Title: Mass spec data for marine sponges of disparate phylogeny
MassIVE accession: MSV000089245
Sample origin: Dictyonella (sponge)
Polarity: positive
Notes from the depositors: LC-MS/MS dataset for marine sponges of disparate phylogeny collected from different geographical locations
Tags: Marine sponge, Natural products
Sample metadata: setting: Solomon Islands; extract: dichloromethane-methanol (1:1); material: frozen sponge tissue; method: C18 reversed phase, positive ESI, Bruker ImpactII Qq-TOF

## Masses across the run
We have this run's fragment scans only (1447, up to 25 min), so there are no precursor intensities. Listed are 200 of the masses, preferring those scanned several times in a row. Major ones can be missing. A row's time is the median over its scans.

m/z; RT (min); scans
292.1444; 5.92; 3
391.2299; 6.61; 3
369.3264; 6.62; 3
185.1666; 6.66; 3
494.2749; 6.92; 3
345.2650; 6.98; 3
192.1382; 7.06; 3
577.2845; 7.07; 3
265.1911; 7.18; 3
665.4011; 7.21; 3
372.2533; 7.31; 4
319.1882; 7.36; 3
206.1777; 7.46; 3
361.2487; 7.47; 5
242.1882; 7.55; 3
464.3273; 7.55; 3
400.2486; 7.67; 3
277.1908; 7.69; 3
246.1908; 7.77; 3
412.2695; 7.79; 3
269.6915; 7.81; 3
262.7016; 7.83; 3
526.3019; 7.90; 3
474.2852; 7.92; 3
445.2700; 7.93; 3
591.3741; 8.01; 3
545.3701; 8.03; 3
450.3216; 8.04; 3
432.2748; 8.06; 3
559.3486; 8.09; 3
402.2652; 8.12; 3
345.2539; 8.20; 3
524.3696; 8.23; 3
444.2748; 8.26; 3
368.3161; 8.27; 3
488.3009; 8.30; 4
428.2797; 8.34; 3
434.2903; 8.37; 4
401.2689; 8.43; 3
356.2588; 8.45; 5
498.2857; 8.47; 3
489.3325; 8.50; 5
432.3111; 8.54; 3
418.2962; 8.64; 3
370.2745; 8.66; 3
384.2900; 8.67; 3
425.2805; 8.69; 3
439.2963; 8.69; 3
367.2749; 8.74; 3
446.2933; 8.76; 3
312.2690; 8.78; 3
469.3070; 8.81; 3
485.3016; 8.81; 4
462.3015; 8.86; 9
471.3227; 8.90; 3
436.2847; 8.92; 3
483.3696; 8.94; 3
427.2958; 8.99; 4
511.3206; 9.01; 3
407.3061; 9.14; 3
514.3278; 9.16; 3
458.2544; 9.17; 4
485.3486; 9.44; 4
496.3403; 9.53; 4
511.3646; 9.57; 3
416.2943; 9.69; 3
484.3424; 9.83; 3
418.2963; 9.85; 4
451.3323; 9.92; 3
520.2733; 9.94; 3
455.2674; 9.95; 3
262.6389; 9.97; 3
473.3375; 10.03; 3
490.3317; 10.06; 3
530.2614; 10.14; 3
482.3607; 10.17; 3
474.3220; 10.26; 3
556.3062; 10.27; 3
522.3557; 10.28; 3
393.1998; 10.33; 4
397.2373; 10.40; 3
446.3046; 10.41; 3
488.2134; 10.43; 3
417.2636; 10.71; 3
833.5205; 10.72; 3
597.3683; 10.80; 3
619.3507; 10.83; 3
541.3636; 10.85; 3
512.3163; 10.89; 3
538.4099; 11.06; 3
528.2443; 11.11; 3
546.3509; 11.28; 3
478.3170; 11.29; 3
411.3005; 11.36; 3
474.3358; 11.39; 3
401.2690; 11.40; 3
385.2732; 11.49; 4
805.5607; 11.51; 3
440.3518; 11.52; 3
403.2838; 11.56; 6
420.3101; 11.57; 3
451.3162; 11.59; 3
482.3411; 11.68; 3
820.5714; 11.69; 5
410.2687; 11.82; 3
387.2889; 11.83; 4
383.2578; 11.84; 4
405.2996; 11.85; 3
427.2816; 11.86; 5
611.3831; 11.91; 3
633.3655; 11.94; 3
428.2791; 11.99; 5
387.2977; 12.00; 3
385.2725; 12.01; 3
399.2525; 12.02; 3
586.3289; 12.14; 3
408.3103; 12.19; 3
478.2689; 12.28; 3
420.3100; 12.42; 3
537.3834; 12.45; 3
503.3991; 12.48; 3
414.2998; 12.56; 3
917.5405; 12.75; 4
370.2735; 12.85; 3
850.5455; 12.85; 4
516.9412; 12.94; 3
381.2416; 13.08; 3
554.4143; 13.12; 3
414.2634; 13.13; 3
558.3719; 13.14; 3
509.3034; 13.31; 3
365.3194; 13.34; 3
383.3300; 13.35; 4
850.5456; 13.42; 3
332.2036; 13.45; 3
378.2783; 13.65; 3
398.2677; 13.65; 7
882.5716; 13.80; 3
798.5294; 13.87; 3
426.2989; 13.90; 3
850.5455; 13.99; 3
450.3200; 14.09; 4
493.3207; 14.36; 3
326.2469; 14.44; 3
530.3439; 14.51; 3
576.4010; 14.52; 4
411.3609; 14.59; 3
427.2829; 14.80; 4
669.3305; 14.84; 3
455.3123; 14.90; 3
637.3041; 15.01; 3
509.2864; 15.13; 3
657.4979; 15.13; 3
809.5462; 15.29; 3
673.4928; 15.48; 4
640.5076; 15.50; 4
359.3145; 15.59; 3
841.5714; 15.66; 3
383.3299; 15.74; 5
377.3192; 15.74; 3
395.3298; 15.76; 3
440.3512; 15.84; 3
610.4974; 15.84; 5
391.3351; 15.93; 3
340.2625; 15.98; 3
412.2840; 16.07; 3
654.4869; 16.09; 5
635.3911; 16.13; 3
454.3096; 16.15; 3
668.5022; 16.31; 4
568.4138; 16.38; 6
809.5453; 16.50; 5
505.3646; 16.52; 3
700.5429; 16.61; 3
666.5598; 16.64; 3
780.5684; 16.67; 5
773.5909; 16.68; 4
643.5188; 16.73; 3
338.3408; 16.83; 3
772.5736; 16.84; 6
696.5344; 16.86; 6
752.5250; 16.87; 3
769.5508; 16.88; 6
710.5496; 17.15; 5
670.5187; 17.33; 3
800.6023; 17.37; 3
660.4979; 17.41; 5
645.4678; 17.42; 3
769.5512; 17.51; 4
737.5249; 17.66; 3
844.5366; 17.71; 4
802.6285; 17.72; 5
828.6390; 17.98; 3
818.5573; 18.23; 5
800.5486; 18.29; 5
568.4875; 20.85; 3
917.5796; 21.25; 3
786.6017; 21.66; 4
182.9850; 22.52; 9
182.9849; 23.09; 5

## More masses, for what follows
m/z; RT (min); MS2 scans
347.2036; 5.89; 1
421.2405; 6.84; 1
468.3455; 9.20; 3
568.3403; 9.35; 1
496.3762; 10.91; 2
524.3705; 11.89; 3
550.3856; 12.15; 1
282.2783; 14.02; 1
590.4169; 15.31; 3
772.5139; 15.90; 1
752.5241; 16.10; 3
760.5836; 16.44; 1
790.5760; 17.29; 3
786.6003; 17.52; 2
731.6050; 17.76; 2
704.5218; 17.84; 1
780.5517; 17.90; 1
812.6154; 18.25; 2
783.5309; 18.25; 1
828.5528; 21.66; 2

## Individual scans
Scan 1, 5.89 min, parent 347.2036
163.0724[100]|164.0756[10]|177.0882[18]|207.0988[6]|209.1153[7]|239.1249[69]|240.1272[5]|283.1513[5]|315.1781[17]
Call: [M+H]+ of C13H26N6O5; best candidate, uncertain: COCNc1nc(N(COC)COC)nc(N(COC)COC)n1. Class: Triazines.
Peak assignments: 315.1781 = C12H23N6O4+ (CH4O lost); 283.1513 = C11H19N6O3+; 207.0988 = C7H15N2O5+
Ranked candidates for C13H26N6O5 [M+H]+: COCNc1nc(N(COC)COC)nc(N(COC)COC)n1, p=69%; not listed, p=31%

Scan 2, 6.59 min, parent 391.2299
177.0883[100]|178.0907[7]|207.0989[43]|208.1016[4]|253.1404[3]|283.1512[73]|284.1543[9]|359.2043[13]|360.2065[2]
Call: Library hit: Hexa(methoxymethyl)melamine; C15H30N6O6; [M+H]+; COCN(COC)c1nc(N(COC)COC)nc(N(COC)COC)n1. Isomers are not excluded. Compound class: Organic nitrogen compounds > Organonitrogen compounds.
Peak assignments: 359.2043 = C14H27N6O5+ (CH4O lost); 253.1404 = C9H21N2O6+; 177.0883 = C7H9N6+

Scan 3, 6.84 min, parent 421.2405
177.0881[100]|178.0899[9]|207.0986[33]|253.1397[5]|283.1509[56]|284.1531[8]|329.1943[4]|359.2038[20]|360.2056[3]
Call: [M+H]+ of C16H32N6O7, probably COCOCN(COC)c1nc(N(COC)COC)nc(N(COC)COC)n1. Class: Organonitrogen compounds.
Peak assignments: 359.2038 = C14H27N6O5+ (C2H6O2 lost); 329.1943 = C13H25N6O4+ (C3H8O3 lost); 283.1509 = C10H23N2O7+; 253.1397 = C9H21N2O6+
Ranked candidates for C16H32N6O7 [M+H]+: COCOCN(COC)c1nc(N(COC)COC)nc(N(COC)COC)n1, p=75%; not listed, p=25%

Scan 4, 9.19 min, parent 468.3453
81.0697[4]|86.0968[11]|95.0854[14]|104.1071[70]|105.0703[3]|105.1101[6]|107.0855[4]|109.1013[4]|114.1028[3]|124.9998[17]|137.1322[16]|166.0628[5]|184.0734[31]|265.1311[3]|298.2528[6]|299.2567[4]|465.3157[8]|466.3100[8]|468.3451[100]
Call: Probably LPC O-15:0, C23H50NO6P, as [M+H]+.
Peak assignments: 468.3451 = C23H51NO6P+ precursor; 299.2567 = C18H35O3+; 184.0734 = C5H15NO4P+; 166.0628 = C5H13NO3P+; 124.9998 = C2H6O4P+; 109.1013 = C8H13+; 107.0855 = C8H11+; 105.0703 = C8H9+; 104.1071 = C5H14NO+; 95.0854 = C7H11+; 86.0968 = C5H12N+; 81.0697 = C6H9+

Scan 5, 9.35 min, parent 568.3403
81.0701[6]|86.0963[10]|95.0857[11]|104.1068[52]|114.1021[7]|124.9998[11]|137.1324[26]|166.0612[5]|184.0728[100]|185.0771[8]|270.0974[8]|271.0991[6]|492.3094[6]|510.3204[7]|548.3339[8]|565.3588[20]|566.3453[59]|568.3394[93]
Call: Fragments are those of a lysophosphatidylcholine. Mass fits LPC 22:6, C30H50NO7P, as [M+H]+. Double-bond position and branching are not determined.
Peak assignments: 568.3394 = C30H51NO7P+ precursor; 492.3094 = C24H47NO7P+ (C6H4 lost); 184.0728 = C5H15NO4P+; 166.0612 = C5H13NO3P+; 124.9998 = C2H6O4P+; 104.1068 = C5H14NO+; 95.0857 = C7H11+; 86.0963 = C5H12N+; 81.0701 = C6H9+

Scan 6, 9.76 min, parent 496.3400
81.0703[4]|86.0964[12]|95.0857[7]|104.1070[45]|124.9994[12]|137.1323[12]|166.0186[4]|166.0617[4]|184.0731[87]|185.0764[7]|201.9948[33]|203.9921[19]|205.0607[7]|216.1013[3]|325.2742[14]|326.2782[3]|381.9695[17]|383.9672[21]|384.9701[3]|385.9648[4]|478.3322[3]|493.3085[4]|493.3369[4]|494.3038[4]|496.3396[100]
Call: lysophosphatidylcholine; LPC 16:0; C24H50NO7P; [M+H]+. Branching and the place of the chain on the backbone are not determined.
Peak assignments: 496.3396 = C24H51NO7P+ precursor; 325.2742 = C20H37O3+; 205.0607 = C8H14O4P+; 184.0731 = C5H15NO4P+; 166.0617 = C5H13NO3P+; 124.9994 = C2H6O4P+; 104.1070 = C5H14NO+; 95.0857 = C7H11+; 86.0964 = C5H12N+; 81.0703 = C6H9+

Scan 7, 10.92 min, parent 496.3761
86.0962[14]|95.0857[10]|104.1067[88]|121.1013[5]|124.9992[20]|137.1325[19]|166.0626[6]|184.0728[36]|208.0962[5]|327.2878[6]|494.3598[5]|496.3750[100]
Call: Probably LPC O-17:0, C25H54NO6P, as [M+H]+.
Peak assignments: 496.3750 = C25H55NO6P+ precursor; 327.2878 = C20H39O3+; 184.0728 = C5H15NO4P+; 166.0626 = C5H13NO3P+; 124.9992 = C2H6O4P+; 121.1013 = C9H13+; 104.1067 = C5H14NO+; 95.0857 = C7H11+; 86.0962 = C5H12N+

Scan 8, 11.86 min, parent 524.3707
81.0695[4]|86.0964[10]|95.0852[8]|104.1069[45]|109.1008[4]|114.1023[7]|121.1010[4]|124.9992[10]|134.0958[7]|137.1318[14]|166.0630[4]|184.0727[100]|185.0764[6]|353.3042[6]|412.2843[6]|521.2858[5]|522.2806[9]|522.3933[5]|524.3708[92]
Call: lysophosphatidylcholine; LPC 18:0; C26H54NO7P; [M+H]+. Branching and the place of the chain on the backbone are not determined.
Peak assignments: 524.3708 = C26H55NO7P+ precursor; 412.2843 = C19H43NO6P+; 353.3042 = C22H41O3+; 184.0727 = C5H15NO4P+; 166.0630 = C5H13NO3P+; 134.0958 = C9H12N+; 124.9992 = C2H6O4P+; 104.1069 = C5H14NO+; 95.0852 = C7H11+; 86.0964 = C5H12N+; 81.0695 = C6H9+

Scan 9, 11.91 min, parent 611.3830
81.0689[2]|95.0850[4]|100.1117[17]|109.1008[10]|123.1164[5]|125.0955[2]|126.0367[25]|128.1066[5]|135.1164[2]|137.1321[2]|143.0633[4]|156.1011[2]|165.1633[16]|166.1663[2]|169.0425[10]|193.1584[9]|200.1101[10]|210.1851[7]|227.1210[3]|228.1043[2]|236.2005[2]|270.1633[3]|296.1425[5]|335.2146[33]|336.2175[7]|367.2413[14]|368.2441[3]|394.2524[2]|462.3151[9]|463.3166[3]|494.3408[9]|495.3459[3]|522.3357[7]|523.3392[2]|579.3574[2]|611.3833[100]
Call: [M+H]+ of C31H54N4O6S; probably CCCC(CCC(C)C1OC(=O)C(C)NC(=O)C(C(C)CC)N(C)C(=O)C2(C)CSC(=N2)C(C)NC(=O)C1(C)C)OC or a near isomer. Class: Peptidomimetics.
Peak assignments: 611.3833 = C31H55N4O6S+ precursor; 579.3574 = C30H51N4O5S+ (CH4O lost); 522.3357 = C28H48N3O4S+ (C3H7NO2 lost); 462.3151 = C26H44N3O2S+; 394.2524 = C21H36N3O2S+; 367.2413 = C20H35N2O2S+; 270.1633 = C13H24N3OS+; 236.2005 = C15H26NO+; 228.1043 = C11H18NO2S+; 227.1210 = C11H19N2OS+; 210.1851 = C13H24NO+; 200.1101 = C10H18NOS+; 193.1584 = C13H21O+; 169.0425 = C7H9N2OS+; 165.1633 = C12H21+; 156.1011 = C8H14NO2+; 143.0633 = C6H11N2S+; 135.1164 = C10H15+; 128.1066 = C7H14NO+; 126.0367 = C6H8NS+; 125.0955 = C8H13O+; 123.1164 = C9H15+; 109.1008 = C8H13+; 100.1117 = C6H14N+; 95.0850 = C7H11+; 81.0689 = C6H9+

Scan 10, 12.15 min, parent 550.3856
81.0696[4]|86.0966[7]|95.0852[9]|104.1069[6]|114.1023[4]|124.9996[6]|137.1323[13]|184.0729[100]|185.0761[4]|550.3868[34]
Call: Fragments are those of a lysophosphatidylcholine. Mass fits LPC 20:1, C28H56NO7P, as [M+H]+.
Peak assignments: 550.3868 = C28H57NO7P+ precursor; 184.0729 = C5H15NO4P+; 124.9996 = C2H6O4P+; 104.1069 = C5H14NO+; 95.0852 = C7H11+; 86.0966 = C5H12N+

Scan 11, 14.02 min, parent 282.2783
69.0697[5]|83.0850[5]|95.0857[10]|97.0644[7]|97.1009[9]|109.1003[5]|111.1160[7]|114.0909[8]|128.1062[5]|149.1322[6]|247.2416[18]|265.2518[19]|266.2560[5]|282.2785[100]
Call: [M+H]+ of C18H35NO. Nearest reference: FA 18:1 amide; the fit is partial. Belongs to fatty acid amide.
Peak assignments: 282.2785 = C18H36NO+ precursor; 265.2518 = C18H33O+ (NH3 lost); 247.2416 = C18H31+ (H2O + NH3 lost); 149.1322 = C11H17+; 114.0909 = C6H12NO+; 111.1160 = C8H15+; 97.1009 = C7H13+; 95.0857 = C7H11+; 83.0850 = C6H11+

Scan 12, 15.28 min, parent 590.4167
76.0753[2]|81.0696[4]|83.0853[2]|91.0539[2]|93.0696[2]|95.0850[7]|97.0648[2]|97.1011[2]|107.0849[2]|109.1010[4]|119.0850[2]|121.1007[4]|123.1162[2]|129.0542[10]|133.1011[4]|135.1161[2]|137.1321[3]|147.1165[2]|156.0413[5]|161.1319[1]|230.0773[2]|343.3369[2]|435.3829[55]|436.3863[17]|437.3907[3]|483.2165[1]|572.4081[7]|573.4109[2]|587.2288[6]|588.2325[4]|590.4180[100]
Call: A weak lead: LPE 26:2, C31H60NO7P, [M+H]+.
Peak assignments: 590.4180 = C31H61NO7P+ precursor; 572.4081 = C31H59NO6P+ (H2O lost); 435.3829 = C28H51O3+; 343.3369 = C25H43+; 156.0413 = C3H11NO4P+; 133.1011 = C10H13+; 129.0542 = C6H9O3+; 123.1162 = C9H15+; 121.1007 = C9H13+; 119.0850 = C9H11+; 109.1010 = C8H13+; 95.0850 = C7H11+; 93.0696 = C7H9+; 81.0696 = C6H9+; 76.0753 = C3H10NO+

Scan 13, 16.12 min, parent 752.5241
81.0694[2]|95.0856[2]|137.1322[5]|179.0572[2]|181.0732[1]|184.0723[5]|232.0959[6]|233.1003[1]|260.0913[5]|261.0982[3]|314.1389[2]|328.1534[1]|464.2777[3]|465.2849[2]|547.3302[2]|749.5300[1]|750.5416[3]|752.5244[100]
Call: [M+H]+ of PC 34:5, C42H74NO8P (rule-based lipid annotation).
Peak assignments: 752.5244 = C42H75NO8P+ precursor; 464.2777 = C22H43NO7P+; 314.1389 = C18H20NO4+; 260.0913 = C14H14NO4+; 184.0723 = C5H15NO4P+; 95.0856 = C7H11+; 81.0694 = C6H9+

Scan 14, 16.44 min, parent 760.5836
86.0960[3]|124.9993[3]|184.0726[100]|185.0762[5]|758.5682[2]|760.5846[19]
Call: phosphatidylcholine; PC 34:1; C42H82NO8P; [M+H]+. Only the total of carbons and double bonds is known.
Peak assignments: 760.5846 = C42H83NO8P+ precursor; 184.0726 = C5H15NO4P+

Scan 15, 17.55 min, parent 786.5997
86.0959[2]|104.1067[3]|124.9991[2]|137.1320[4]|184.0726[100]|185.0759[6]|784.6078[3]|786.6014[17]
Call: Fragments are those of a phosphatidylcholine. Mass fits PC 36:2, C44H84NO8P, as [M+H]+.
Peak assignments: 786.6014 = C44H85NO8P+ precursor; 184.0726 = C5H15NO4P+

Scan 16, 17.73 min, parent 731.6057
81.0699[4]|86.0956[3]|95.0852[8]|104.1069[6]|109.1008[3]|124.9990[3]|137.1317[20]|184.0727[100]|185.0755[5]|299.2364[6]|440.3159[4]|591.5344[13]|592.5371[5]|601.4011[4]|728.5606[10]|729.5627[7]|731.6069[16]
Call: Lipid: SM 36:1;O2 (C41H83N2O6P, [M+H]+). Sum composition; the individual chains are not resolved.
Peak assignments: 731.6069 = C41H84N2O6P+ precursor; 440.3159 = C21H47NO6P+; 299.2364 = C21H31O+; 184.0727 = C5H15NO4P+; 104.1069 = C5H14NO+; 95.0852 = C7H11+

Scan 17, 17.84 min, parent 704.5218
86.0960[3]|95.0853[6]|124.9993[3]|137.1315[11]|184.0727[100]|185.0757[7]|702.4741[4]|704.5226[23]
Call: [M+H]+ of PC 30:1, C38H74NO8P (rule-based lipid annotation). Only the total of carbons and double bonds is known.
Peak assignments: 704.5226 = C38H75NO8P+ precursor; 184.0727 = C5H15NO4P+; 95.0853 = C7H11+

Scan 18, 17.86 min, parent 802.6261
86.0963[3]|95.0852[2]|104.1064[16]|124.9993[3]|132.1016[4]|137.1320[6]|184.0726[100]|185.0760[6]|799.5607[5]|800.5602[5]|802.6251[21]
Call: Lipid PC 37:1 (C45H88NO8P, [M+H]+); chains and positions are not fixed.
Peak assignments: 802.6251 = C45H89NO8P+ precursor; 184.0726 = C5H15NO4P+; 104.1064 = C5H14NO+

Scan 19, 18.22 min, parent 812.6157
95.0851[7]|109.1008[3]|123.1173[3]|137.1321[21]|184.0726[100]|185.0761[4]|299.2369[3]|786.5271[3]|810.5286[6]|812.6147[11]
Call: [M+H]+ of PC 38:3, C46H86NO8P (rule-based lipid annotation). Sum composition; the individual chains are not resolved.
Peak assignments: 812.6147 = C46H87NO8P+ precursor; 184.0726 = C5H15NO4P+; 95.0851 = C7H11+

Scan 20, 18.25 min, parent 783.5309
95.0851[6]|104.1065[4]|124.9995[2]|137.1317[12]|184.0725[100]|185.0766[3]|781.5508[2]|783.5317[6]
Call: Probably PC 34:6;O, C42H72NO9P, as [M+NH4]+.
Peak assignments: 783.5317 = C42H76N2O9P+ precursor; 184.0725 = C5H15NO4P+; 104.1065 = C5H14NO+; 95.0851 = C7H11+

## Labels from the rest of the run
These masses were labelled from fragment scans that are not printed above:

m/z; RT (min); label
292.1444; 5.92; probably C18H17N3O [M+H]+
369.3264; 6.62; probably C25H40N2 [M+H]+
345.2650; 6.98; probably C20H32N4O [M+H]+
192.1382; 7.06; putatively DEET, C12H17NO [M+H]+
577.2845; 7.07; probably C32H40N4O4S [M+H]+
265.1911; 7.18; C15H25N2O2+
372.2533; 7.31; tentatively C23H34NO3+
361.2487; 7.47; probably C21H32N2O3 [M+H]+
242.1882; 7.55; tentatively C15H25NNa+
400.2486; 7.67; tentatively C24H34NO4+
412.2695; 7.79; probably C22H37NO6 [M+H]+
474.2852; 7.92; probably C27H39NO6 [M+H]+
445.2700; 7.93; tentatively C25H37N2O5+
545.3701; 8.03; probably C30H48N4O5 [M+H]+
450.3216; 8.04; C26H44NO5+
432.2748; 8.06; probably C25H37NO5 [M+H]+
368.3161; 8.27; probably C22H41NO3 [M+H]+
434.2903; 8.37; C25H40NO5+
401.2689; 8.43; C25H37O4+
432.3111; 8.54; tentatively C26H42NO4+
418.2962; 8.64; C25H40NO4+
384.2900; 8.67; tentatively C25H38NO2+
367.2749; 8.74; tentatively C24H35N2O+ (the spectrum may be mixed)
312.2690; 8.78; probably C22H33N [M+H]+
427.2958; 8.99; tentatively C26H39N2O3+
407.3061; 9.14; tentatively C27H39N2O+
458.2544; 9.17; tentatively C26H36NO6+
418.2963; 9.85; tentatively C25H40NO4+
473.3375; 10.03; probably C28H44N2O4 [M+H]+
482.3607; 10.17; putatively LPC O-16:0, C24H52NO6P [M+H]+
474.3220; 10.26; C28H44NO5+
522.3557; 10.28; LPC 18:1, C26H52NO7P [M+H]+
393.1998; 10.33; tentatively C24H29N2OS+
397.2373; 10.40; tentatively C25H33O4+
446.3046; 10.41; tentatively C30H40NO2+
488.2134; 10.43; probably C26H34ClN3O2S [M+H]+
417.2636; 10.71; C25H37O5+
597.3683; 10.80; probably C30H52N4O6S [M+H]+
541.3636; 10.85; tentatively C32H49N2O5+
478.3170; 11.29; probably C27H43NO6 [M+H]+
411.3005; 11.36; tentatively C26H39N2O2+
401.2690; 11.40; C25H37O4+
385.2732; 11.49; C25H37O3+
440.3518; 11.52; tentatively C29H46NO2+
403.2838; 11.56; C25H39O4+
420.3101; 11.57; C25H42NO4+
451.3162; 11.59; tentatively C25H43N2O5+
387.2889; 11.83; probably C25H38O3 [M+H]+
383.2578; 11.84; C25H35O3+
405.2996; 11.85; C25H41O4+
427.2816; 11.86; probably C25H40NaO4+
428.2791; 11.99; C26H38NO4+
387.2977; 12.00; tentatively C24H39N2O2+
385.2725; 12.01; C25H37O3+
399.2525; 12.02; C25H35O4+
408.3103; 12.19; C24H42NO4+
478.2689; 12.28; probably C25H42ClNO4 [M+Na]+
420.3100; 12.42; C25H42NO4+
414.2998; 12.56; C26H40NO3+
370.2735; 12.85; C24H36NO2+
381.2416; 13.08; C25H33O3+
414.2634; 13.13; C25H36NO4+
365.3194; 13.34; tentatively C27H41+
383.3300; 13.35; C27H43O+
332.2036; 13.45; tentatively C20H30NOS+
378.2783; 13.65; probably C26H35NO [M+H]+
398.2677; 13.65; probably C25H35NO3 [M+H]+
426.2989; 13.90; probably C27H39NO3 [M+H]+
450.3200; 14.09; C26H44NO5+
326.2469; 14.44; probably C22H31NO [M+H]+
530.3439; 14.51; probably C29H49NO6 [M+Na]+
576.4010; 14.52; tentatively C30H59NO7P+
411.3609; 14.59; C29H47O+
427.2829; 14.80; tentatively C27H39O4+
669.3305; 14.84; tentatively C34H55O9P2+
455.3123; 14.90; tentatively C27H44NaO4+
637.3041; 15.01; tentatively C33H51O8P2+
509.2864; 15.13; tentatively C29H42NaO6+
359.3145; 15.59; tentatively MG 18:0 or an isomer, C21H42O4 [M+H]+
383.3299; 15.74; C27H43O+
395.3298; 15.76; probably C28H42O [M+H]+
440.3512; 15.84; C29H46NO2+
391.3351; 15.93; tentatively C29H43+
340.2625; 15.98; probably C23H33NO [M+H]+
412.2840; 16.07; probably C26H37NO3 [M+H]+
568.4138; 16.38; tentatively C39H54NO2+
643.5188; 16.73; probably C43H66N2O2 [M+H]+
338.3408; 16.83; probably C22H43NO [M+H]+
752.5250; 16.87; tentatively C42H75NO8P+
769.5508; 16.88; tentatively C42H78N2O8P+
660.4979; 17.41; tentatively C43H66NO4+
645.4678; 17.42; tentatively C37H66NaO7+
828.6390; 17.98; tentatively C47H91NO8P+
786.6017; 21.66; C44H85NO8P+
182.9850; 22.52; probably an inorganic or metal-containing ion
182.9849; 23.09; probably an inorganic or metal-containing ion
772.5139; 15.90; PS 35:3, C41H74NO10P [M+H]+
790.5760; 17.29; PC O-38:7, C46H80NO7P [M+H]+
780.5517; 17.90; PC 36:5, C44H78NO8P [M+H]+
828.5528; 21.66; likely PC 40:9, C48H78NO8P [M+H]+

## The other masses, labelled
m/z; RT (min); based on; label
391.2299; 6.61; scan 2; putatively Hexa(methoxymethyl)melamine, C15H30N6O6 [M+H]+, usually a lab contaminant
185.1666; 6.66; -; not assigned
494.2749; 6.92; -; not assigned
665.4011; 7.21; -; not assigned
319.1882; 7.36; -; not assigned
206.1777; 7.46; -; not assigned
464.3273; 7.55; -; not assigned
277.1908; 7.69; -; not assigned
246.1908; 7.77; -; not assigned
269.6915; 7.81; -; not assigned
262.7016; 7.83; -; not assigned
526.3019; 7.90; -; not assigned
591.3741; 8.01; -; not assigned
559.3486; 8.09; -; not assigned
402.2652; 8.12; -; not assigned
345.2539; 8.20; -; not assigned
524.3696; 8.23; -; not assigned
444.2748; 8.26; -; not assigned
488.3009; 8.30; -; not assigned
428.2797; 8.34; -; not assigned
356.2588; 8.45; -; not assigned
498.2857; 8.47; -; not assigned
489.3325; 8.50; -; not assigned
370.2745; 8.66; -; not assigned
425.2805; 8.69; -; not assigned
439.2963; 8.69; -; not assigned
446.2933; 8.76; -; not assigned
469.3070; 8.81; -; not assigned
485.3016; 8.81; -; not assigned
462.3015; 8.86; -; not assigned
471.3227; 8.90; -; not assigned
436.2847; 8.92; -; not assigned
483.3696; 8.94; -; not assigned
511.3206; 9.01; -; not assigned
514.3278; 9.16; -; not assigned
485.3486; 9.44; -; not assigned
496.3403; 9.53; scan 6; LPC 16:0, C24H50NO7P [M+H]+
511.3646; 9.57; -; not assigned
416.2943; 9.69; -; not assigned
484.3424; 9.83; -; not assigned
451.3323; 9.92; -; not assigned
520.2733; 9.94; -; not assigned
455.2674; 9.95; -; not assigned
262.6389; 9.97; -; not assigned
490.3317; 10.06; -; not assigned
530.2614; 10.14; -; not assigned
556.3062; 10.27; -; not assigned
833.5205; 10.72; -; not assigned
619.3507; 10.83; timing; probably [M+Na]+ of the molecule that gives 597.3683 (C30H52N4O6S)
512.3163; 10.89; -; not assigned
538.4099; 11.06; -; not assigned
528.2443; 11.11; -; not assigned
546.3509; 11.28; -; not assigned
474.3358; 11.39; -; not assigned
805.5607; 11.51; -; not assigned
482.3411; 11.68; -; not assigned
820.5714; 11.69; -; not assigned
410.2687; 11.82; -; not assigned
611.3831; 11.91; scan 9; likely CCCC(CCC(C)C1OC(=O)C(C)NC(=O)C(C(C)CC)N(C)C(=O)C2(C)CSC(=N2)C(C)NC(=O)C1(C)C)OC or an isomer, C31H54N4O6S [M+H]+
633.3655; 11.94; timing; probably [M+Na]+ of the molecule that gives 611.3831 (C31H54N4O6S)
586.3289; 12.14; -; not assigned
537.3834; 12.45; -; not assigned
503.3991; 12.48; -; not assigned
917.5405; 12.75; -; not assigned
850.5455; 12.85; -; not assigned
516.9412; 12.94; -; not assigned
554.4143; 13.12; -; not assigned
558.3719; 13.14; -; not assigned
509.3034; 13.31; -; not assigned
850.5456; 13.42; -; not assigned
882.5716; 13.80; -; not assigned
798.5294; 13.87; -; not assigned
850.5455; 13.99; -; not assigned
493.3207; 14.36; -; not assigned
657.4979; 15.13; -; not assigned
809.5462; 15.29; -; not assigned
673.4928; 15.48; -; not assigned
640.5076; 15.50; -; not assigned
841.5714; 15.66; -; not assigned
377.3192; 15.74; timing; probably [M+H-H2O]+ of the molecule that gives 395.3298 (C28H42O)
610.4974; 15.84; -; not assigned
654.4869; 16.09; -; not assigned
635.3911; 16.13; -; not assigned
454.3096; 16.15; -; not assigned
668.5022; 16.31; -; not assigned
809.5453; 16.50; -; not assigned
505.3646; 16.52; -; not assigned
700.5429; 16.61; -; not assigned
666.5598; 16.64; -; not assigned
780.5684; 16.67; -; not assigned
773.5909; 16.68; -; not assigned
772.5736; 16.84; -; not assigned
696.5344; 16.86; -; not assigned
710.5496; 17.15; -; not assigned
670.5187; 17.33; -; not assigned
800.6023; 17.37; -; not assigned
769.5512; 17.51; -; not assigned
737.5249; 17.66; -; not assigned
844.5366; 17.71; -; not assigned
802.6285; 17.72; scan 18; PC 37:1, C45H88NO8P [M+H]+
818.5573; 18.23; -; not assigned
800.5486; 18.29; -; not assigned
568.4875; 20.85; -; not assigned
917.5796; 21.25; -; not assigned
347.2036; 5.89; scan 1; tentatively COCNc1nc(N(COC)COC)nc(N(COC)COC)n1, C13H26N6O5 [M+H]+, usually a lab contaminant
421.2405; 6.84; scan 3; likely COCOCN(COC)c1nc(N(COC)COC)nc(N(COC)COC)n1, C16H32N6O7 [M+H]+, usually a lab contaminant
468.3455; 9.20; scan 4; likely LPC O-15:0, C23H50NO6P [M+H]+
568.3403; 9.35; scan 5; LPC 22:6, C30H50NO7P [M+H]+
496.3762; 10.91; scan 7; likely LPC O-17:0, C25H54NO6P [M+H]+
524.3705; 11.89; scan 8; LPC 18:0, C26H54NO7P [M+H]+
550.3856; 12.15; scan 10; LPC 20:1, C28H56NO7P [M+H]+
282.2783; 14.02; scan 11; tentatively FA 18:1 amide or an isomer, C18H35NO [M+H]+, usually a lab contaminant
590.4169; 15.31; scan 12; tentatively LPE 26:2, C31H60NO7P [M+H]+
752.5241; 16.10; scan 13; PC 34:5, C42H74NO8P [M+H]+
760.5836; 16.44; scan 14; PC 34:1, C42H82NO8P [M+H]+
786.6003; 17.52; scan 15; PC 36:2, C44H84NO8P [M+H]+
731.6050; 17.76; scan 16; SM 36:1;O2, C41H83N2O6P [M+H]+
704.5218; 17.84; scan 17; PC 30:1, C38H74NO8P [M+H]+
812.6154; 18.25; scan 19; PC 38:3, C46H86NO8P [M+H]+
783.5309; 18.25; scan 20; likely PC 34:6;O, C42H72NO9P [M+NH4]+

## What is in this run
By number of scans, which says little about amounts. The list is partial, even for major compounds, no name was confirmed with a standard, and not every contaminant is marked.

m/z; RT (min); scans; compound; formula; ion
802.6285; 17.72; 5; PC 37:1; C45H88NO8P; [M+H]+
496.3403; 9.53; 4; LPC 16:0; C24H50NO7P; [M+H]+
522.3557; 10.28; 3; LPC 18:1; C26H52NO7P; [M+H]+
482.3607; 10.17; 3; putatively LPC O-16:0; C24H52NO6P; [M+H]+
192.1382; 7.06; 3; putatively DEET; C12H17NO; [M+H]+
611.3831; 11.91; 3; likely CCCC(CCC(C)C1OC(=O)C(C)NC(=O)C(C(C)CC)N(C)C(=O)C2(C)CSC(=N2)C(C)NC(=O)C1(C)C)OC or an isomer; C31H54N4O6S; [M+H]+
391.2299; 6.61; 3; putatively Hexa(methoxymethyl)melamine, usually a lab contaminant; C15H30N6O6; [M+H]+
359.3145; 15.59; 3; tentatively MG 18:0 or an isomer; C21H42O4; [M+H]+
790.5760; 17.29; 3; PC O-38:7; C46H80NO7P; [M+H]+
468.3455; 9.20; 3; likely LPC O-15:0; C23H50NO6P; [M+H]+
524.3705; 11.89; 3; LPC 18:0; C26H54NO7P; [M+H]+
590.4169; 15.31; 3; tentatively LPE 26:2; C31H60NO7P; [M+H]+
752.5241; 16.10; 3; PC 34:5; C42H74NO8P; [M+H]+
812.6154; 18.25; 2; PC 38:3; C46H86NO8P; [M+H]+
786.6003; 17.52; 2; PC 36:2; C44H84NO8P; [M+H]+
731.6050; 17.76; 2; SM 36:1;O2; C41H83N2O6P; [M+H]+
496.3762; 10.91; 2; likely LPC O-17:0; C25H54NO6P; [M+H]+
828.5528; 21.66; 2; likely PC 40:9; C48H78NO8P; [M+H]+
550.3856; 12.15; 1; LPC 20:1; C28H56NO7P; [M+H]+
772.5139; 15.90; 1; PS 35:3; C41H74NO10P; [M+H]+
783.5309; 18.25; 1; likely PC 34:6;O; C42H72NO9P; [M+NH4]+
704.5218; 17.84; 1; PC 30:1; C38H74NO8P; [M+H]+
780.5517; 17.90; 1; PC 36:5; C44H78NO8P; [M+H]+
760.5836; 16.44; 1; PC 34:1; C42H82NO8P; [M+H]+
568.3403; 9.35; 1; LPC 22:6; C30H50NO7P; [M+H]+
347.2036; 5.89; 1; tentatively COCNc1nc(N(COC)COC)nc(N(COC)COC)n1, usually a lab contaminant; C13H26N6O5; [M+H]+
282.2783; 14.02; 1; tentatively FA 18:1 amide or an isomer, usually a lab contaminant; C18H35NO; [M+H]+
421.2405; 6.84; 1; likely COCOCN(COC)c1nc(N(COC)COC)nc(N(COC)COC)n1, usually a lab contaminant; C16H32N6O7; [M+H]+